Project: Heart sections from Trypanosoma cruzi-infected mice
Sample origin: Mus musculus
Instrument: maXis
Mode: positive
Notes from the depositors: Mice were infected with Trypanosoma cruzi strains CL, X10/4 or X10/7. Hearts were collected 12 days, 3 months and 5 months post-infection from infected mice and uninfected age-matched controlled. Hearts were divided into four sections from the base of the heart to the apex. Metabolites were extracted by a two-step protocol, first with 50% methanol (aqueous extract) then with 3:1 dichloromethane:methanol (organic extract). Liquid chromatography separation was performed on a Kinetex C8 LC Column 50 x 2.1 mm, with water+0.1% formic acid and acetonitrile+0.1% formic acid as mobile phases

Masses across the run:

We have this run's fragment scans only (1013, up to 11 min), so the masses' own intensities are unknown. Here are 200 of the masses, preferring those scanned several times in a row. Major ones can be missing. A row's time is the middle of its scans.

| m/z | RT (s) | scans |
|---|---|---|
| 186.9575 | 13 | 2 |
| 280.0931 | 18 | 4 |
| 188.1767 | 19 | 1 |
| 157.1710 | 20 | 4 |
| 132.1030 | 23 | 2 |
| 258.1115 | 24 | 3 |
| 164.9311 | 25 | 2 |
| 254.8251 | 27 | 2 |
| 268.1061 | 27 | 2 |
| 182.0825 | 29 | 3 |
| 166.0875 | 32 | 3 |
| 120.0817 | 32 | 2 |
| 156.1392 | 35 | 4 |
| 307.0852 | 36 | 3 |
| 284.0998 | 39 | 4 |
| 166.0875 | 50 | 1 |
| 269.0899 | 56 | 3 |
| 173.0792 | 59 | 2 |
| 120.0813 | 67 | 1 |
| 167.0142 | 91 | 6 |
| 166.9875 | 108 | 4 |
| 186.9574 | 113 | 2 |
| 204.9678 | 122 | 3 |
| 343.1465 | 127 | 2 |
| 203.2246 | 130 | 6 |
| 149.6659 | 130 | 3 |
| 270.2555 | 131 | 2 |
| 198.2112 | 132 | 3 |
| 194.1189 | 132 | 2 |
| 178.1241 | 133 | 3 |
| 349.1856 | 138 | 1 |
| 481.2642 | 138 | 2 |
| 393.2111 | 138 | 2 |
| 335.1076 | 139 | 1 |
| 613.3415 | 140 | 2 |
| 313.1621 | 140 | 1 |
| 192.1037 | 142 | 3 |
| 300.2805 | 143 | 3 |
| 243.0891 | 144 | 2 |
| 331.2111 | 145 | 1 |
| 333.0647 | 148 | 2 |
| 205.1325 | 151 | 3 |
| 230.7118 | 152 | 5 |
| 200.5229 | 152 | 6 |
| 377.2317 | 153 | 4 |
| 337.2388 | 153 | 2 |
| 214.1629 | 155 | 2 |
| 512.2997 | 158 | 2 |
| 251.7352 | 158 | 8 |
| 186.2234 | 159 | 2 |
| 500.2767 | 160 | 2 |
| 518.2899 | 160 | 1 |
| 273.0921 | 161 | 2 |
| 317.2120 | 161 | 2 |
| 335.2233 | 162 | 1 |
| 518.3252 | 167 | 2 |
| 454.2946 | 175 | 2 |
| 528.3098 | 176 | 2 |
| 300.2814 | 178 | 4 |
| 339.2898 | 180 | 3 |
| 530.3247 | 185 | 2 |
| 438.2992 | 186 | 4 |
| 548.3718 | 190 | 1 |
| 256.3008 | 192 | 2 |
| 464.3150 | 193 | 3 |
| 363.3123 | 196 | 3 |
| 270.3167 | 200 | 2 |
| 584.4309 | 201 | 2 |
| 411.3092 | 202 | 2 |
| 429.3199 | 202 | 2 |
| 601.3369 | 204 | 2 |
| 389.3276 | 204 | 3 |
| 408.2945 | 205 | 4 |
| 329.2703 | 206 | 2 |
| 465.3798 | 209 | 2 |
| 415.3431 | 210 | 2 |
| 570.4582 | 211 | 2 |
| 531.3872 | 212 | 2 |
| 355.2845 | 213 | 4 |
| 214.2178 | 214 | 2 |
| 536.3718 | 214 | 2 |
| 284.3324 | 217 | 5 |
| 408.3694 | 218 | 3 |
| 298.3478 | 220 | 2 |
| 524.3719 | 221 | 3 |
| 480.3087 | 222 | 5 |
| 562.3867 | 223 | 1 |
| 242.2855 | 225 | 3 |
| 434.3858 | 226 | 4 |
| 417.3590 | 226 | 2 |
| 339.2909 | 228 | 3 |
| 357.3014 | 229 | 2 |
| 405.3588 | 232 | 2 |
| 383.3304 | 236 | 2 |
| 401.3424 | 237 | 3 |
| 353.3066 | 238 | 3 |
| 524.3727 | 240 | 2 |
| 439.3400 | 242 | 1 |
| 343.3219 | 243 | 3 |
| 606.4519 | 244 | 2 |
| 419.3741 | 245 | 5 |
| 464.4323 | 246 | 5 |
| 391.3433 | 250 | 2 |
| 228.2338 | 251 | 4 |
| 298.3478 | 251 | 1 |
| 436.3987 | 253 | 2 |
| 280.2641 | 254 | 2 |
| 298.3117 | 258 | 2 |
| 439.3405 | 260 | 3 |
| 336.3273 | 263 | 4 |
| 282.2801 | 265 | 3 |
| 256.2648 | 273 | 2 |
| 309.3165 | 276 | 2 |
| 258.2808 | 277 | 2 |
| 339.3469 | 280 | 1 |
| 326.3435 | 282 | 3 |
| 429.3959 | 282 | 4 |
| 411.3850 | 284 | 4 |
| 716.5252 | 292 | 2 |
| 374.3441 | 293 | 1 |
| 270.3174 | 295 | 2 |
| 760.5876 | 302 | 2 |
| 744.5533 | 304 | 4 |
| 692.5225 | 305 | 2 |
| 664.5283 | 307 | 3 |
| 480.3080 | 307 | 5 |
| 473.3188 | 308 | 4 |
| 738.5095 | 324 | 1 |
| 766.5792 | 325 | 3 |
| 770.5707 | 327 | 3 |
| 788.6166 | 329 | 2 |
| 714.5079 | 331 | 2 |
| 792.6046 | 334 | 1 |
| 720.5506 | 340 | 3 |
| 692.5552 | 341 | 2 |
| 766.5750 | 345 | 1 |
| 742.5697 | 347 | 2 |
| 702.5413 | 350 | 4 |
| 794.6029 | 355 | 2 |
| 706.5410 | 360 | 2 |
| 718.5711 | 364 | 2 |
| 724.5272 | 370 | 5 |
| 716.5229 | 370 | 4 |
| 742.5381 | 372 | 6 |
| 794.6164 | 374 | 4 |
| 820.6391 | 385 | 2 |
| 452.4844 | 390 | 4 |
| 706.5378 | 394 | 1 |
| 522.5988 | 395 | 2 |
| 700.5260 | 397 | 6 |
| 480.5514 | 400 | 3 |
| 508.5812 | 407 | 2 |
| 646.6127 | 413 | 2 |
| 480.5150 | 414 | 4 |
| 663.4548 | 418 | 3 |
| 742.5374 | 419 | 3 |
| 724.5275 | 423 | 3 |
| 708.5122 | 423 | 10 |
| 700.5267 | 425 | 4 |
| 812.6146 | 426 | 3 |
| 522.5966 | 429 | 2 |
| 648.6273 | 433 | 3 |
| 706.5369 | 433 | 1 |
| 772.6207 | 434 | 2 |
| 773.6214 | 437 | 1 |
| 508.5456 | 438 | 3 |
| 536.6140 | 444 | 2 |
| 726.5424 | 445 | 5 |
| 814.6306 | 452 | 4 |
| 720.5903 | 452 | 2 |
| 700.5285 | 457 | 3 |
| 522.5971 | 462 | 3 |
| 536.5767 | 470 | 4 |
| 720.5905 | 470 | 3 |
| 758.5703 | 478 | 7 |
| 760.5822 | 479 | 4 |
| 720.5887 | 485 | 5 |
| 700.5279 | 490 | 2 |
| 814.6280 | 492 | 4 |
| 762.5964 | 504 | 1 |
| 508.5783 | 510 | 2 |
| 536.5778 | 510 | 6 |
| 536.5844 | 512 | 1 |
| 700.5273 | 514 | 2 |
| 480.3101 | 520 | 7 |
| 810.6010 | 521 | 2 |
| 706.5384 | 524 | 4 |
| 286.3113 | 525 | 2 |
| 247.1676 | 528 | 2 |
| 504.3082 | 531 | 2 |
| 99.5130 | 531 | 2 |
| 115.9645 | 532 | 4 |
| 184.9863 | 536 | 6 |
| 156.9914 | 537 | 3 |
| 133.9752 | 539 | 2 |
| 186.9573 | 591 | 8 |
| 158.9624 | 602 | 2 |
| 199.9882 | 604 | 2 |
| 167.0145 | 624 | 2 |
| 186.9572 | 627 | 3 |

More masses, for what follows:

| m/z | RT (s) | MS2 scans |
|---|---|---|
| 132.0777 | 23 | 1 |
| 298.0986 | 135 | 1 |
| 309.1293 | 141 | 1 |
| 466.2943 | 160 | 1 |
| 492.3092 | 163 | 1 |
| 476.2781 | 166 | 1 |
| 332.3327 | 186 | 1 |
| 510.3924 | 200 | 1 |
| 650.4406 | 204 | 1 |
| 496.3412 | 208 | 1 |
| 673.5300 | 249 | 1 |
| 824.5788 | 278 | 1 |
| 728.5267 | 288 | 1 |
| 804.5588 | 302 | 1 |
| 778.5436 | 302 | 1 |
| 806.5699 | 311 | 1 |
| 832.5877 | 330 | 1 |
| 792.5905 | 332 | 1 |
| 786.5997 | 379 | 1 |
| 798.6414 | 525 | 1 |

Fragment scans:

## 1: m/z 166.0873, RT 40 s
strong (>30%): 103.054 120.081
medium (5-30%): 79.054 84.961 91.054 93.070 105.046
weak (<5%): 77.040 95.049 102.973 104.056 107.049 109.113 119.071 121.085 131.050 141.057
[M+H]+, C9H11NO2, NC(Cc1ccccc1)C(=O)O, Phenylalanine [level 2].
Annotated peaks: m/z 120.081 C8H10N+ phenylalanine immonium; m/z 107.049 C7H7O+; m/z 103.054 C8H7+; m/z 95.049 C6H7O+; m/z 93.070 C7H9+ (piece *Cc1ccccc1); m/z 91.054 C7H7+ benzyl/tropylium; m/z 79.054 C6H7+ (piece *c1ccccc1)

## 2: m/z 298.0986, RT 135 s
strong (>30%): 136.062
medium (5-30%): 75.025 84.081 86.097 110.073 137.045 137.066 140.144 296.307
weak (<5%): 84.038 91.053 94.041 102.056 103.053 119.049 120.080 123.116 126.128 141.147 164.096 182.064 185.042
[M+H]+ of C11H15N5O3S; a weak lead is 5'-methylthioadenosine, CSCC1OC(n2cnc3c(N)ncnc32)C(O)C1O or something close to it. (p = 0.56).
Candidates for C11H15N5O3S [M+H]+, with the chance of each: 5'-methylthioadenosine, CSCC1OC(n2cnc3c(N)ncnc32)C(O)C1O 0.36; CSC1C(O)C(CO)OC1n1cnc2c(N)ncnc21 0.05; CSC1C(CO)OC(n2cnc3c(N)ncnc32)C1O 0.03; not listed 0.56
Annotated peaks: m/z 182.064 C9H12NOS+; m/z 137.045 C5H5N4O+; m/z 136.062 C5H6N5+; m/z 126.128 C8H16N+; m/z 120.080 C8H10N+; m/z 94.041 C4H4N3+; m/z 86.097 C5H12N+; m/z 84.081 C5H10N+; m/z 75.025 C3H7S+

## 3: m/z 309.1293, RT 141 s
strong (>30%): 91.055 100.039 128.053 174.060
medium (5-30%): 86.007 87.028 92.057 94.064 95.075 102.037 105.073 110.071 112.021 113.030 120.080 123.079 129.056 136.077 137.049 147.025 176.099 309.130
Likely benzylpenilloic acid, CC1(C)SC(CNC(=O)Cc2ccccc2)NC1C(=O)O (C15H20N2O3S, [M+H]+). (p = 0.73).
Candidates for C15H20N2O3S [M+H]+, with the chance of each: benzylpenilloic acid, CC1(C)SC(CNC(=O)Cc2ccccc2)NC1C(=O)O 0.73; not listed 0.27
Annotated peaks: m/z 309.130 C15H21N2O3S+ (precursor); m/z 174.060 C7H12NO2S+ (piece *CC1NC(C(=O)O)C(C)(C)S1); m/z 147.025 C9H7S+; m/z 136.077 C8H10NO+ (piece *NC(=O)Cc1ccccc1); m/z 128.053 C6H10NS+; m/z 123.079 C8H11O+; m/z 120.080 C8H10N+; m/z 112.021 C5H6NS+; m/z 105.073 C5H13S+; m/z 102.037 C4H8NS+; m/z 100.039 C4H6NO2+; m/z 94.064 C6H8N+; m/z 91.055 C7H7+ benzyl/tropylium; m/z 87.028 C4H7S+; m/z 86.007 C3H4NS+

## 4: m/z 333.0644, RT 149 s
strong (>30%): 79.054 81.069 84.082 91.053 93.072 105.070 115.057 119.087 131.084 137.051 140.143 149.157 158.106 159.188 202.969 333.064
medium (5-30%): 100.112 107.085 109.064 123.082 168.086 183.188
Likely Sulfadimethoxine, COc1cc(NS(=O)(=O)c2ccc(N)cc2)nc(OC)n1 (C12H14N4O4S, [M+Na]+). Another ion of the same compound would help confirm this. (p = 0.74).
Annotated peaks: m/z 333.064 C12H14N4NaO4S+ (precursor); m/z 123.082 C8H11O+; m/z 119.087 C9H11+; m/z 115.057 C6H11S+; m/z 105.070 C8H9+; m/z 84.082 C5H10N+; m/z 79.054 C6H7+

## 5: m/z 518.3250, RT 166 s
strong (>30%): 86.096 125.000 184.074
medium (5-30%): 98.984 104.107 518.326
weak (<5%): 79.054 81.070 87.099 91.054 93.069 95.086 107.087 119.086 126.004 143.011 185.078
lysophosphatidylcholine; LPC 18:3; C26H48NO7P; [M+H]+.
Annotated peaks: m/z 518.326 C26H49NO7P+ (precursor); m/z 104.107 C5H14NO+; m/z 98.984 H4O4P+; m/z 86.096 C5H12N+

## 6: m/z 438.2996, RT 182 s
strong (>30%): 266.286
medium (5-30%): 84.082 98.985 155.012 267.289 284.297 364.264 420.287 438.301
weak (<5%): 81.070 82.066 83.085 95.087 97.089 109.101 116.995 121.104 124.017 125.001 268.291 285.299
Lipid LPE O-16:1 (C21H44NO6P, [M+H]+), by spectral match. Double-bond position and branching are not determined.
Annotated peaks: m/z 438.301 C21H45NO6P+ (precursor); m/z 420.287 C21H43NO5P+; m/z 284.297 C18H38NO+; m/z 266.286 C18H36N+; m/z 98.985 H4O4P+; m/z 95.087 C7H11+; m/z 84.082 C5H10N+; m/z 83.085 C6H11+; m/z 81.070 C6H9+

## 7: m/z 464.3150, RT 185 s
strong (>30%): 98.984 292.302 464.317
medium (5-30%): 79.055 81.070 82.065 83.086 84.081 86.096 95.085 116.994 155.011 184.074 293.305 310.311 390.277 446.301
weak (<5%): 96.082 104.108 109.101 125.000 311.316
Tentative: LPE O-18:2 (C23H46NO6P, [M+H]+).
Annotated peaks: m/z 464.317 C23H47NO6P+ (precursor); m/z 446.301 C23H45NO5P+; m/z 390.277 C20H41NO4P+; m/z 310.311 C20H40NO+; m/z 292.302 C20H38N+; m/z 109.101 C8H13+; m/z 98.984 H4O4P+; m/z 96.082 C6H10N+; m/z 95.085 C7H11+; m/z 84.081 C5H10N+; m/z 83.086 C6H11+; m/z 82.065 C5H8N+; m/z 81.070 C6H9+; m/z 79.055 C6H7+

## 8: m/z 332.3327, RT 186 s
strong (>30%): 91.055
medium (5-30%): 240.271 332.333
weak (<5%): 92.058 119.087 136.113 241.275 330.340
Benzyl-dimethyl-tetradecylammonium, CCCCCCCCCCCCCC[N+](C)(C)Cc1ccccc1 or a close isomer (C23H42N, [M]+). (p = 0.92).
Annotated peaks: m/z 332.333 C23H42N+ (precursor); m/z 240.271 C16H34N+; m/z 91.055 C7H7+

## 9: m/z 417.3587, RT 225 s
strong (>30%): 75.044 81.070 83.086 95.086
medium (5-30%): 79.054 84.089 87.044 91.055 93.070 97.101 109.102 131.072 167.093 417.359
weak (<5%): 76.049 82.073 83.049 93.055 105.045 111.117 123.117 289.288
[M+H]+ of C24H48O5; a weak lead is CCCCCCCCC=CCCCCCCCCOCC(O)COCC(O)CO or something close to it. (p = 0.52).
Annotated peaks: m/z 417.359 C24H49O5+ (precursor); m/z 289.288 C21H37+; m/z 167.093 C6H15O5+; m/z 131.072 C6H11O3+; m/z 123.117 C9H15+; m/z 109.102 C8H13+; m/z 97.101 C7H13+; m/z 95.086 C7H11+; m/z 93.070 C7H9+; m/z 91.055 C7H7+; m/z 87.044 C4H7O2+; m/z 83.086 C6H11+; m/z 83.049 C5H7O+; m/z 81.070 C6H9+; m/z 79.054 C6H7+; m/z 75.044 C3H7O2+

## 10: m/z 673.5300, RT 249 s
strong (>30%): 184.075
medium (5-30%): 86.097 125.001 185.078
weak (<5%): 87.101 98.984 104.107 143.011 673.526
Fragments are those of a sphingomyelin. Mass fits SM 32:2;O2, C37H73N2O6P, as [M+H]+.
Annotated peaks: m/z 673.526 C37H74N2O6P+ (precursor); m/z 86.097 C5H12N+

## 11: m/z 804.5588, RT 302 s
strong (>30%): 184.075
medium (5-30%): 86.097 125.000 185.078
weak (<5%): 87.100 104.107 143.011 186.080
Level 3: PC 38:7 | C46H78NO8P | [M+H]+. Sum composition; the individual chains are not resolved.
Annotated peaks: m/z 86.097 C5H12N+

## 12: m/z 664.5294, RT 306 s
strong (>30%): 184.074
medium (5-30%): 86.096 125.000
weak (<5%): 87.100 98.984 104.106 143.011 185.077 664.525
ether phosphatidylcholine; PC O-28:0; C36H74NO7P; [M+H]+. Sum composition; the individual chains are not resolved.
Annotated peaks: m/z 664.525 C36H75NO7P+ (precursor); m/z 86.096 C5H12N+

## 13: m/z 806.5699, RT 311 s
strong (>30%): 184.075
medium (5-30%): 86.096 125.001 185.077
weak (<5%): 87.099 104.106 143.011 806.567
phosphatidylcholine; PC 38:6; C46H80NO8P; [M+H]+. Only the total of carbons and double bonds is known.
Annotated peaks: m/z 806.567 C46H81NO8P+ (precursor); m/z 86.096 C5H12N+

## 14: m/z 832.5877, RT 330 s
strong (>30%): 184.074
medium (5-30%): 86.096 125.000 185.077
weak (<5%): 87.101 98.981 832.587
phosphatidylcholine; PC 40:7; C48H82NO8P; [M+H]+. Sum composition; the individual chains are not resolved.
Annotated peaks: m/z 832.587 C48H83NO8P+ (precursor); m/z 86.096 C5H12N+

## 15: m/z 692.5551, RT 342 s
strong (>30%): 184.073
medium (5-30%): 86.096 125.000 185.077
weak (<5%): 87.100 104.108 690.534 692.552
[M+H]+ of PC O-30:0, C38H78NO7P (rule-based lipid annotation). Only the total of carbons and double bonds is known.
Annotated peaks: m/z 692.552 C38H79NO7P+ (precursor); m/z 86.096 C5H12N+

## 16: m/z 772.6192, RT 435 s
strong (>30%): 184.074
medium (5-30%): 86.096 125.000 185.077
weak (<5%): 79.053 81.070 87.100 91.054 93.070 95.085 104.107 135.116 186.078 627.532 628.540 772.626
[M+H]+ of PC O-36:2, C44H86NO7P (rule-based lipid annotation). Sum composition; the individual chains are not resolved.
Annotated peaks: m/z 772.626 C44H87NO7P+ (precursor); m/z 86.096 C5H12N+

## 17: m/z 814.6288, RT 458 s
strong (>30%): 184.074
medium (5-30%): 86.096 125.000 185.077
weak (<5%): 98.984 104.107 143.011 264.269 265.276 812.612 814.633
Fragments are those of a phosphatidylcholine. Mass fits PC 38:2, C46H88NO8P, as [M+H]+. Sum composition; the individual chains are not resolved.
Annotated peaks: m/z 814.633 C46H89NO8P+ (precursor); m/z 86.096 C5H12N+

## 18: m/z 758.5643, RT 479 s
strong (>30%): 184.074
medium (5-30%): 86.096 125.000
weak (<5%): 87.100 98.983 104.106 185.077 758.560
Lipid PC 34:2 (C42H80NO8P, [M+H]+); chains and positions are not fixed. (p = 0.98).
Annotated peaks: m/z 86.096 C5H12N+

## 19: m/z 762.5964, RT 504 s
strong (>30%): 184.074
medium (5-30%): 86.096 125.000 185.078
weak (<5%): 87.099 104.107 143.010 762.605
Lipid PC 34:0 (C42H84NO8P, [M+H]+); chains and positions are not fixed. (p = 0.95).
Annotated peaks: m/z 762.605 C42H85NO8P+ (precursor); m/z 86.096 C5H12N+

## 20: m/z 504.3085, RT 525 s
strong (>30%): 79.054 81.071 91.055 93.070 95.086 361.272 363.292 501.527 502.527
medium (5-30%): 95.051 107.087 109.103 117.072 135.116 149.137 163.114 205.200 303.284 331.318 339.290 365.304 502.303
lysophosphatidylethanolamine; LPE 20:3; C25H46NO7P; [M+H]+. Double-bond position and branching are not determined.
Annotated peaks: m/z 365.304 C23H41O3+; m/z 363.292 C23H39O3+; m/z 361.272 C23H37O3+; m/z 339.290 C21H39O3+; m/z 331.318 C20H43O3+; m/z 163.114 C11H15O+; m/z 135.116 C10H15+; m/z 117.072 C9H9+; m/z 109.103 C8H13+; m/z 107.087 C8H11+; m/z 95.086 C7H11+; m/z 93.070 C7H9+; m/z 91.055 C7H7+; m/z 81.071 C6H9+; m/z 79.054 C6H7+

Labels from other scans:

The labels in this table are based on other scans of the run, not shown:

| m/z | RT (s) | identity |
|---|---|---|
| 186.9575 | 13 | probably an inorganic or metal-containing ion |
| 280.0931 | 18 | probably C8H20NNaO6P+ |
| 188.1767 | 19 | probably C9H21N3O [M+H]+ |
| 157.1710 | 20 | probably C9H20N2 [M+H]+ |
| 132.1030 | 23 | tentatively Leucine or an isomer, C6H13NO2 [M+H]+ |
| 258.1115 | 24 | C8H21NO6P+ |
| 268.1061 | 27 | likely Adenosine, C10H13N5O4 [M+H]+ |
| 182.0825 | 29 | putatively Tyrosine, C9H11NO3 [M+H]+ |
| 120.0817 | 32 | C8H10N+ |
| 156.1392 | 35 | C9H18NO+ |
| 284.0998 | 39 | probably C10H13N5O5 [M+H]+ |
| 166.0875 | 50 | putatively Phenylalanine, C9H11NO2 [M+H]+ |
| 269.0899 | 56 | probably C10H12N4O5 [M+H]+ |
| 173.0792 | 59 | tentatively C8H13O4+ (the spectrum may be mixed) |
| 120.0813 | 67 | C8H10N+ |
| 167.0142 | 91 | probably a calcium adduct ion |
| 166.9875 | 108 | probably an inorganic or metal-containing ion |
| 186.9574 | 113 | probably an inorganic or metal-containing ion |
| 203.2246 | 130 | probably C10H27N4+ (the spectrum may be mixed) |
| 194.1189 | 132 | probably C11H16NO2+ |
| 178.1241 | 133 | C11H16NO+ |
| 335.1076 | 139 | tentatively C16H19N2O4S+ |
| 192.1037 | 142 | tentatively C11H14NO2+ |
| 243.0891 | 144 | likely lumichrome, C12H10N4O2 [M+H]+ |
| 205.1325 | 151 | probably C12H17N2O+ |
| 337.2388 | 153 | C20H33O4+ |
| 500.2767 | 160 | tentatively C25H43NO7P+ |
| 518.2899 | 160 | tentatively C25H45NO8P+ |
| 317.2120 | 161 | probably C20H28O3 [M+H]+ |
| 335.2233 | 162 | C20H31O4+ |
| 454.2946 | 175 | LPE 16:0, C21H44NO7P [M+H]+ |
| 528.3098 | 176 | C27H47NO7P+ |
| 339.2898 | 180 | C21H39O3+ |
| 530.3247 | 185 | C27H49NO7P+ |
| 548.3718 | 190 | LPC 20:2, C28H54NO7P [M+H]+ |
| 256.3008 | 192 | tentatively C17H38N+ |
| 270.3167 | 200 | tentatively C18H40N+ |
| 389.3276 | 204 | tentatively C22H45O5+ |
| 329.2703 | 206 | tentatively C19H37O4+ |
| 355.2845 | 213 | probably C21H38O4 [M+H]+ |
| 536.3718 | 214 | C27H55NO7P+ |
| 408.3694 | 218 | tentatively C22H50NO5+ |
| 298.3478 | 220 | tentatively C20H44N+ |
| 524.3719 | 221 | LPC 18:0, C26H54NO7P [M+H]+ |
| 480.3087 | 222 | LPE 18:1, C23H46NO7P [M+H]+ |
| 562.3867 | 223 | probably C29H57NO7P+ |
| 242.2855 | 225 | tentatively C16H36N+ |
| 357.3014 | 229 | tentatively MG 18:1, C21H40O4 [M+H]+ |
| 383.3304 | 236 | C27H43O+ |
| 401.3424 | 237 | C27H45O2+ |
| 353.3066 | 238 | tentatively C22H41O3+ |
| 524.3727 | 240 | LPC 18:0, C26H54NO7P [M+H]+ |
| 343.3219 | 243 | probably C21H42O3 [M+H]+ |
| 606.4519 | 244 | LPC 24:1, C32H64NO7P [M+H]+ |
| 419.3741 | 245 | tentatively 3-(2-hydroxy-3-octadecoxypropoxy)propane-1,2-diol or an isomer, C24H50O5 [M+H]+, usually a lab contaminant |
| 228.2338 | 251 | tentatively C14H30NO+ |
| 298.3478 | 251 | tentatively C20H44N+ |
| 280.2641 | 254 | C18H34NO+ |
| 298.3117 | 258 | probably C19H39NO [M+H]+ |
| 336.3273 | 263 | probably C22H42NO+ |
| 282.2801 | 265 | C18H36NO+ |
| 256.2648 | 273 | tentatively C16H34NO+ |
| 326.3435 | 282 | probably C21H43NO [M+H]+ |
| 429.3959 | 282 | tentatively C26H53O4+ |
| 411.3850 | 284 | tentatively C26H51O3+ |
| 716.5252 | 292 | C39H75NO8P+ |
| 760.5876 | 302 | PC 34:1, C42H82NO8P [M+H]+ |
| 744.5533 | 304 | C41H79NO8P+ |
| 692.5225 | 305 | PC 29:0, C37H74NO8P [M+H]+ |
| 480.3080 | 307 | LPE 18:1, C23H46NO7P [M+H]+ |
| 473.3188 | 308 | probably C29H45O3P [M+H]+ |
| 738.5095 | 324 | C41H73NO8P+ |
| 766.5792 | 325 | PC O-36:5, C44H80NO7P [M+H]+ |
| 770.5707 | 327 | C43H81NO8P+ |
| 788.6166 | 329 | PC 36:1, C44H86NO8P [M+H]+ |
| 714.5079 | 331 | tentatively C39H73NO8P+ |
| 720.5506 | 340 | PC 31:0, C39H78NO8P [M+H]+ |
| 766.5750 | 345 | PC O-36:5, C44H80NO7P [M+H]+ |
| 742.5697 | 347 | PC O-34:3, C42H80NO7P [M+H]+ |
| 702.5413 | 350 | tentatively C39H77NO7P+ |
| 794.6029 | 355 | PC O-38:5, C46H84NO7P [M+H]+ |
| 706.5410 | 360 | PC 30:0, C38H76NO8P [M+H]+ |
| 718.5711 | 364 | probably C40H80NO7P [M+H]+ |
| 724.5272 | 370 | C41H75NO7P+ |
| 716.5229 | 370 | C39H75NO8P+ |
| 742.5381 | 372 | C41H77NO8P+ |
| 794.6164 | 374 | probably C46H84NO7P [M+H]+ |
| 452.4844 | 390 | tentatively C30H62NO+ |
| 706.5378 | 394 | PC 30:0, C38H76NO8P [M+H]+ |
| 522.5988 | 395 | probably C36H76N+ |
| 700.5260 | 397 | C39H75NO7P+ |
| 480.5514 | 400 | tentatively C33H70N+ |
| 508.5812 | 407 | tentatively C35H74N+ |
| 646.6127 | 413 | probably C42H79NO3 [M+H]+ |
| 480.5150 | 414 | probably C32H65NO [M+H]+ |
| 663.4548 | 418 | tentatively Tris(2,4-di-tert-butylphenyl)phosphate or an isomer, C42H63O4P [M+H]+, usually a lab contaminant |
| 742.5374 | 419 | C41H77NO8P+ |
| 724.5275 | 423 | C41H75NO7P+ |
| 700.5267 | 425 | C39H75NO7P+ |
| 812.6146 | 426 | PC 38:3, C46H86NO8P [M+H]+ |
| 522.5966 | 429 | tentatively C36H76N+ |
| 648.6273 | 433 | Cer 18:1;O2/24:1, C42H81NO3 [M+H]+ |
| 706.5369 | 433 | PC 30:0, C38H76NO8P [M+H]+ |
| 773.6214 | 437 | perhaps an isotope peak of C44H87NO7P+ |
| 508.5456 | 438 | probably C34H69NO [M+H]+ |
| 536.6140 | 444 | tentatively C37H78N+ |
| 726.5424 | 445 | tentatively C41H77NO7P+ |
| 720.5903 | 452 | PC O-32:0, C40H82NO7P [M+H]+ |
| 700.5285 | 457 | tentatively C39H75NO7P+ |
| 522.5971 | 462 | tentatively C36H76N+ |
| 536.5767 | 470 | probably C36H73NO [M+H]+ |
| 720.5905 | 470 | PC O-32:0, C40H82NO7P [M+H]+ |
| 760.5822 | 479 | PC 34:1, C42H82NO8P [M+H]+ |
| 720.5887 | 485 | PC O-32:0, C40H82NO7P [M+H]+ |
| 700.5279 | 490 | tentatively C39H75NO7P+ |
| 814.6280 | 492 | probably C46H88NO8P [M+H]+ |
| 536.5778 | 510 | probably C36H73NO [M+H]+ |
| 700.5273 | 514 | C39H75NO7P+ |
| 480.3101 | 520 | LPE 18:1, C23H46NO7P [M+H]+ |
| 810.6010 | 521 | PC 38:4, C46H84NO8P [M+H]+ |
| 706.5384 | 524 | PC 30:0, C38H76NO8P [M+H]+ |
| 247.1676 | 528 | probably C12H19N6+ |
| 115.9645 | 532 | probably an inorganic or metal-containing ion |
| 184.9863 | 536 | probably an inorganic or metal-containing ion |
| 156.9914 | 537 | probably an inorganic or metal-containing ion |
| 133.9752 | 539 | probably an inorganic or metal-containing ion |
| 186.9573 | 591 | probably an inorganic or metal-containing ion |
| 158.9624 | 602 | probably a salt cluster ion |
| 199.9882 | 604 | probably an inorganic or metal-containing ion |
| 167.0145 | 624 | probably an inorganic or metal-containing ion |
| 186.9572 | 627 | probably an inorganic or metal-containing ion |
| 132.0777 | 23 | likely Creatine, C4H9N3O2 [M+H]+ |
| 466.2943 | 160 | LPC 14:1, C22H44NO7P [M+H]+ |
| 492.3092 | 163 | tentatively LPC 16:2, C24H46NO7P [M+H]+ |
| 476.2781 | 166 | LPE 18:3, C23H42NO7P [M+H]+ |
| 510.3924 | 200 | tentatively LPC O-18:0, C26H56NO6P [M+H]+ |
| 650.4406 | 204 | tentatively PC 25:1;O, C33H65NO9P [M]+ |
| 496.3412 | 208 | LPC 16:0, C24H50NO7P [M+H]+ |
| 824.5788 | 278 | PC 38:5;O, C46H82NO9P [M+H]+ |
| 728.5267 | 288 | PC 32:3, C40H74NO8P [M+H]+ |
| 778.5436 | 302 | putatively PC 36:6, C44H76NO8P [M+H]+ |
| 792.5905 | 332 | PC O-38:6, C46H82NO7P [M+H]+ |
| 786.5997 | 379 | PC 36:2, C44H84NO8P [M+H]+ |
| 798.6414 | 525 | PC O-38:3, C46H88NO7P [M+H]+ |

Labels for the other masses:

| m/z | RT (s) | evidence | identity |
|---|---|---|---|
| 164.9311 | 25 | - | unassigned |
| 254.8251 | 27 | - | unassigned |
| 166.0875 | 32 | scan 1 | putatively Phenylalanine, C9H11NO2 [M+H]+ |
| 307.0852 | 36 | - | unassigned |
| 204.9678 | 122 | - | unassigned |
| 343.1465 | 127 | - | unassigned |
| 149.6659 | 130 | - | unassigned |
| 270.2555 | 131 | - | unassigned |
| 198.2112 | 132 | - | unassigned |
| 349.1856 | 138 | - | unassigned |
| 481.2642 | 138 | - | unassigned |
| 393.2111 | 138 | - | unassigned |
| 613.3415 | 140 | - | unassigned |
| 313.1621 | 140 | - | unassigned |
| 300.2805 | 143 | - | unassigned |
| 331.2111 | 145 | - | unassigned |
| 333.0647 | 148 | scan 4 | likely Sulfadimethoxine, C12H14N4O4S [M+Na]+, often an added standard |
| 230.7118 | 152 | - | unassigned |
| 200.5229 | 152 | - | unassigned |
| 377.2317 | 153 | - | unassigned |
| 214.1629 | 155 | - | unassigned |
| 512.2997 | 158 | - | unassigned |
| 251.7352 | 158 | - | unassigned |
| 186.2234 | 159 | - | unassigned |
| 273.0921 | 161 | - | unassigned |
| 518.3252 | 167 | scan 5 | LPC 18:3, C26H48NO7P [M+H]+ |
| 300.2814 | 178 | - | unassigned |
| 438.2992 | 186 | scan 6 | putatively LPE O-16:1, C21H44NO6P [M+H]+ |
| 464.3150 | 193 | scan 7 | tentatively LPE O-18:2 or an isomer, C23H46NO6P [M+H]+ |
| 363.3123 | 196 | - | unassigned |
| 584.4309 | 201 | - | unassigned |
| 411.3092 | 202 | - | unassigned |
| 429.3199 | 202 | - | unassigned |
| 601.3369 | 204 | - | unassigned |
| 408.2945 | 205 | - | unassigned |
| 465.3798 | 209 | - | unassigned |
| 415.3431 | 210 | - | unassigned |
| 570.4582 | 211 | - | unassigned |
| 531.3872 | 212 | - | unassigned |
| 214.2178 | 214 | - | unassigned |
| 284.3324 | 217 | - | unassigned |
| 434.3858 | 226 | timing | probably [M+NH4]+ of the molecule that gives 417.3590 (tentatively CCCCCCCCC=CCCCCCCCCOCC(O)COCC(O)CO or an isomer), usually a lab contaminant |
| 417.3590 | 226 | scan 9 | tentatively CCCCCCCCC=CCCCCCCCCOCC(O)COCC(O)CO or an isomer, C24H48O5 [M+H]+, usually a lab contaminant |
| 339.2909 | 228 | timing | probably [M+H-H2O]+ of the molecule that gives 357.3014 (tentatively MG 18:1) |
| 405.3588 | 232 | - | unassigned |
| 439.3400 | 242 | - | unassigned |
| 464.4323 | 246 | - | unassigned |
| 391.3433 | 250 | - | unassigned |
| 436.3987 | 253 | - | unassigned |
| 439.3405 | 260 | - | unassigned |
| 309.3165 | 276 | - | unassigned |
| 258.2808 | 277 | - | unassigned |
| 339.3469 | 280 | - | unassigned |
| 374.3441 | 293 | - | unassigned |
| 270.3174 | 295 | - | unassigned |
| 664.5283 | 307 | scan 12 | PC O-28:0, C36H74NO7P [M+H]+ |
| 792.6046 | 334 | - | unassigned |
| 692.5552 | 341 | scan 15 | PC O-30:0, C38H78NO7P [M+H]+ |
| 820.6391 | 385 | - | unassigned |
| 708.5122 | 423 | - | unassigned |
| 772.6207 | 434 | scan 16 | PC O-36:2, C44H86NO7P [M+H]+ |
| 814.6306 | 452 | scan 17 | PC 38:2, C46H88NO8P [M+H]+ |
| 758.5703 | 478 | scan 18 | PC 34:2, C42H80NO8P [M+H]+ |
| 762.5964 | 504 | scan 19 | PC 34:0, C42H84NO8P [M+H]+ |
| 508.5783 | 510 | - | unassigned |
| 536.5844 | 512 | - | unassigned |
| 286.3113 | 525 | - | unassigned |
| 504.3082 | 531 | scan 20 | LPE 20:3, C25H46NO7P [M+H]+ |
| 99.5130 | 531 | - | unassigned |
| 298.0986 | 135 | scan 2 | tentatively 5'-methylthioadenosine or an isomer, C11H15N5O3S [M+H]+ |
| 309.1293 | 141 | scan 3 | likely benzylpenilloic acid, C15H20N2O3S [M+H]+ |
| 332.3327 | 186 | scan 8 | Benzyl-dimethyl-tetradecylammonium or an isomer, C23H42N [M]+, usually a lab contaminant |
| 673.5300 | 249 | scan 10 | SM 32:2;O2, C37H73N2O6P [M+H]+ |
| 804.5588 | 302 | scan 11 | PC 38:7, C46H78NO8P [M+H]+ |
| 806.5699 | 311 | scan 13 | PC 38:6, C46H80NO8P [M+H]+ |
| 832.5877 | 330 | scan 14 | PC 40:7, C48H82NO8P [M+H]+ |

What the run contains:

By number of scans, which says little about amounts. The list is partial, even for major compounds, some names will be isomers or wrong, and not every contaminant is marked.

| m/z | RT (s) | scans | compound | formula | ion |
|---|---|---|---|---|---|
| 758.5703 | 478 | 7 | PC 34:2 | C42H80NO8P | [M+H]+ |
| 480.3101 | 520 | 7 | LPE 18:1 | C23H46NO7P | [M+H]+ |
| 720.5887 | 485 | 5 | PC O-32:0 | C40H82NO7P | [M+H]+ |
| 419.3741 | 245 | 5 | tentatively 3-(2-hydroxy-3-octadecoxypropoxy)propane-1,2-diol or an isomer, usually a lab contaminant | C24H50O5 | [M+H]+ |
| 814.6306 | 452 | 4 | PC 38:2 | C46H88NO8P | [M+H]+ |
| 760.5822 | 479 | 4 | PC 34:1 | C42H82NO8P | [M+H]+ |
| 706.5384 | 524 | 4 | PC 30:0 | C38H76NO8P | [M+H]+ |
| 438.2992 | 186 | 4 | putatively LPE O-16:1 | C21H44NO6P | [M+H]+ |
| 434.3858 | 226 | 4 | tentatively CCCCCCCCC=CCCCCCCCCOCC(O)COCC(O)CO or an isomer, usually a lab contaminant | C24H48O5 | probably [M+NH4]+ |
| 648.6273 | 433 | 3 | Cer 18:1;O2/24:1 | C42H81NO3 | [M+H]+ |
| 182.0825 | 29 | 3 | putatively Tyrosine | C9H11NO3 | [M+H]+ |
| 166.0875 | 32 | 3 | putatively Phenylalanine | C9H11NO2 | [M+H]+ |
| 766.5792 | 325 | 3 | PC O-36:5 | C44H80NO7P | [M+H]+ |
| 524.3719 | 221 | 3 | LPC 18:0 | C26H54NO7P | [M+H]+ |
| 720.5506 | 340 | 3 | PC 31:0 | C39H78NO8P | [M+H]+ |
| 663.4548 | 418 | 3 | tentatively Tris(2,4-di-tert-butylphenyl)phosphate or an isomer, usually a lab contaminant | C42H63O4P | [M+H]+ |
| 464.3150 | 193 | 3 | tentatively LPE O-18:2 or an isomer | C23H46NO6P | [M+H]+ |
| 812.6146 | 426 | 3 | PC 38:3 | C46H86NO8P | [M+H]+ |
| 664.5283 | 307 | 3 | PC O-28:0 | C36H74NO7P | [M+H]+ |
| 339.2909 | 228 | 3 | tentatively MG 18:1 | C21H40O4 | probably [M+H-H2O]+ |
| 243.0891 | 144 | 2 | likely lumichrome | C12H10N4O2 | [M+H]+ |
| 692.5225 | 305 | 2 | PC 29:0 | C37H74NO8P | [M+H]+ |
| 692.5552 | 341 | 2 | PC O-30:0 | C38H78NO7P | [M+H]+ |
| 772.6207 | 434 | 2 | PC O-36:2 | C44H86NO7P | [M+H]+ |
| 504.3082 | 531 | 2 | LPE 20:3 | C25H46NO7P | [M+H]+ |
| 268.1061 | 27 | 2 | likely Adenosine | C10H13N5O4 | [M+H]+ |
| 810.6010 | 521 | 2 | PC 38:4 | C46H84NO8P | [M+H]+ |
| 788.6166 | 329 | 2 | PC 36:1 | C44H86NO8P | [M+H]+ |
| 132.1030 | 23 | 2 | tentatively Leucine or an isomer | C6H13NO2 | [M+H]+ |
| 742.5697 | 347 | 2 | PC O-34:3 | C42H80NO7P | [M+H]+ |
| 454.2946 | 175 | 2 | LPE 16:0 | C21H44NO7P | [M+H]+ |
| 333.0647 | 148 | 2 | likely Sulfadimethoxine, often an added standard | C12H14N4O4S | [M+Na]+ |
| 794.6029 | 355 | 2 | PC O-38:5 | C46H84NO7P | [M+H]+ |
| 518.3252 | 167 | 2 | LPC 18:3 | C26H48NO7P | [M+H]+ |
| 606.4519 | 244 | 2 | LPC 24:1 | C32H64NO7P | [M+H]+ |
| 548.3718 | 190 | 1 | LPC 20:2 | C28H54NO7P | [M+H]+ |
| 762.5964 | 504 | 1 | PC 34:0 | C42H84NO8P | [M+H]+ |
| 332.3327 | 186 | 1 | Benzyl-dimethyl-tetradecylammonium or an isomer, usually a lab contaminant | C23H42N | [M]+ |
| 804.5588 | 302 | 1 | PC 38:7 | C46H78NO8P | [M+H]+ |
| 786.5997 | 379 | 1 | PC 36:2 | C44H84NO8P | [M+H]+ |
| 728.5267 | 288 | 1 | PC 32:3 | C40H74NO8P | [M+H]+ |
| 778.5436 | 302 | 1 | putatively PC 36:6 | C44H76NO8P | [M+H]+ |
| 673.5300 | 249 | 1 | SM 32:2;O2 | C37H73N2O6P | [M+H]+ |
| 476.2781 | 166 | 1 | LPE 18:3 | C23H42NO7P | [M+H]+ |
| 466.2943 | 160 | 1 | LPC 14:1 | C22H44NO7P | [M+H]+ |
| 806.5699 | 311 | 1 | PC 38:6 | C46H80NO8P | [M+H]+ |
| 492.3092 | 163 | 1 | tentatively LPC 16:2 | C24H46NO7P | [M+H]+ |
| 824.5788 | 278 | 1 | PC 38:5;O | C46H82NO9P | [M+H]+ |
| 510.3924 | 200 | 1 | tentatively LPC O-18:0 | C26H56NO6P | [M+H]+ |
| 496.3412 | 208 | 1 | LPC 16:0 | C24H50NO7P | [M+H]+ |
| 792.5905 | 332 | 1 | PC O-38:6 | C46H82NO7P | [M+H]+ |
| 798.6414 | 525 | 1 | PC O-38:3 | C46H88NO7P | [M+H]+ |
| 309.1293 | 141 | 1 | likely benzylpenilloic acid | C15H20N2O3S | [M+H]+ |
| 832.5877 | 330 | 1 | PC 40:7 | C48H82NO8P | [M+H]+ |
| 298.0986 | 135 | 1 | tentatively 5'-methylthioadenosine or an isomer | C11H15N5O3S | [M+H]+ |
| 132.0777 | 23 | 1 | likely Creatine | C4H9N3O2 | [M+H]+ |
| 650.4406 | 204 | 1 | tentatively PC 25:1;O | C33H65NO9P | [M]+ |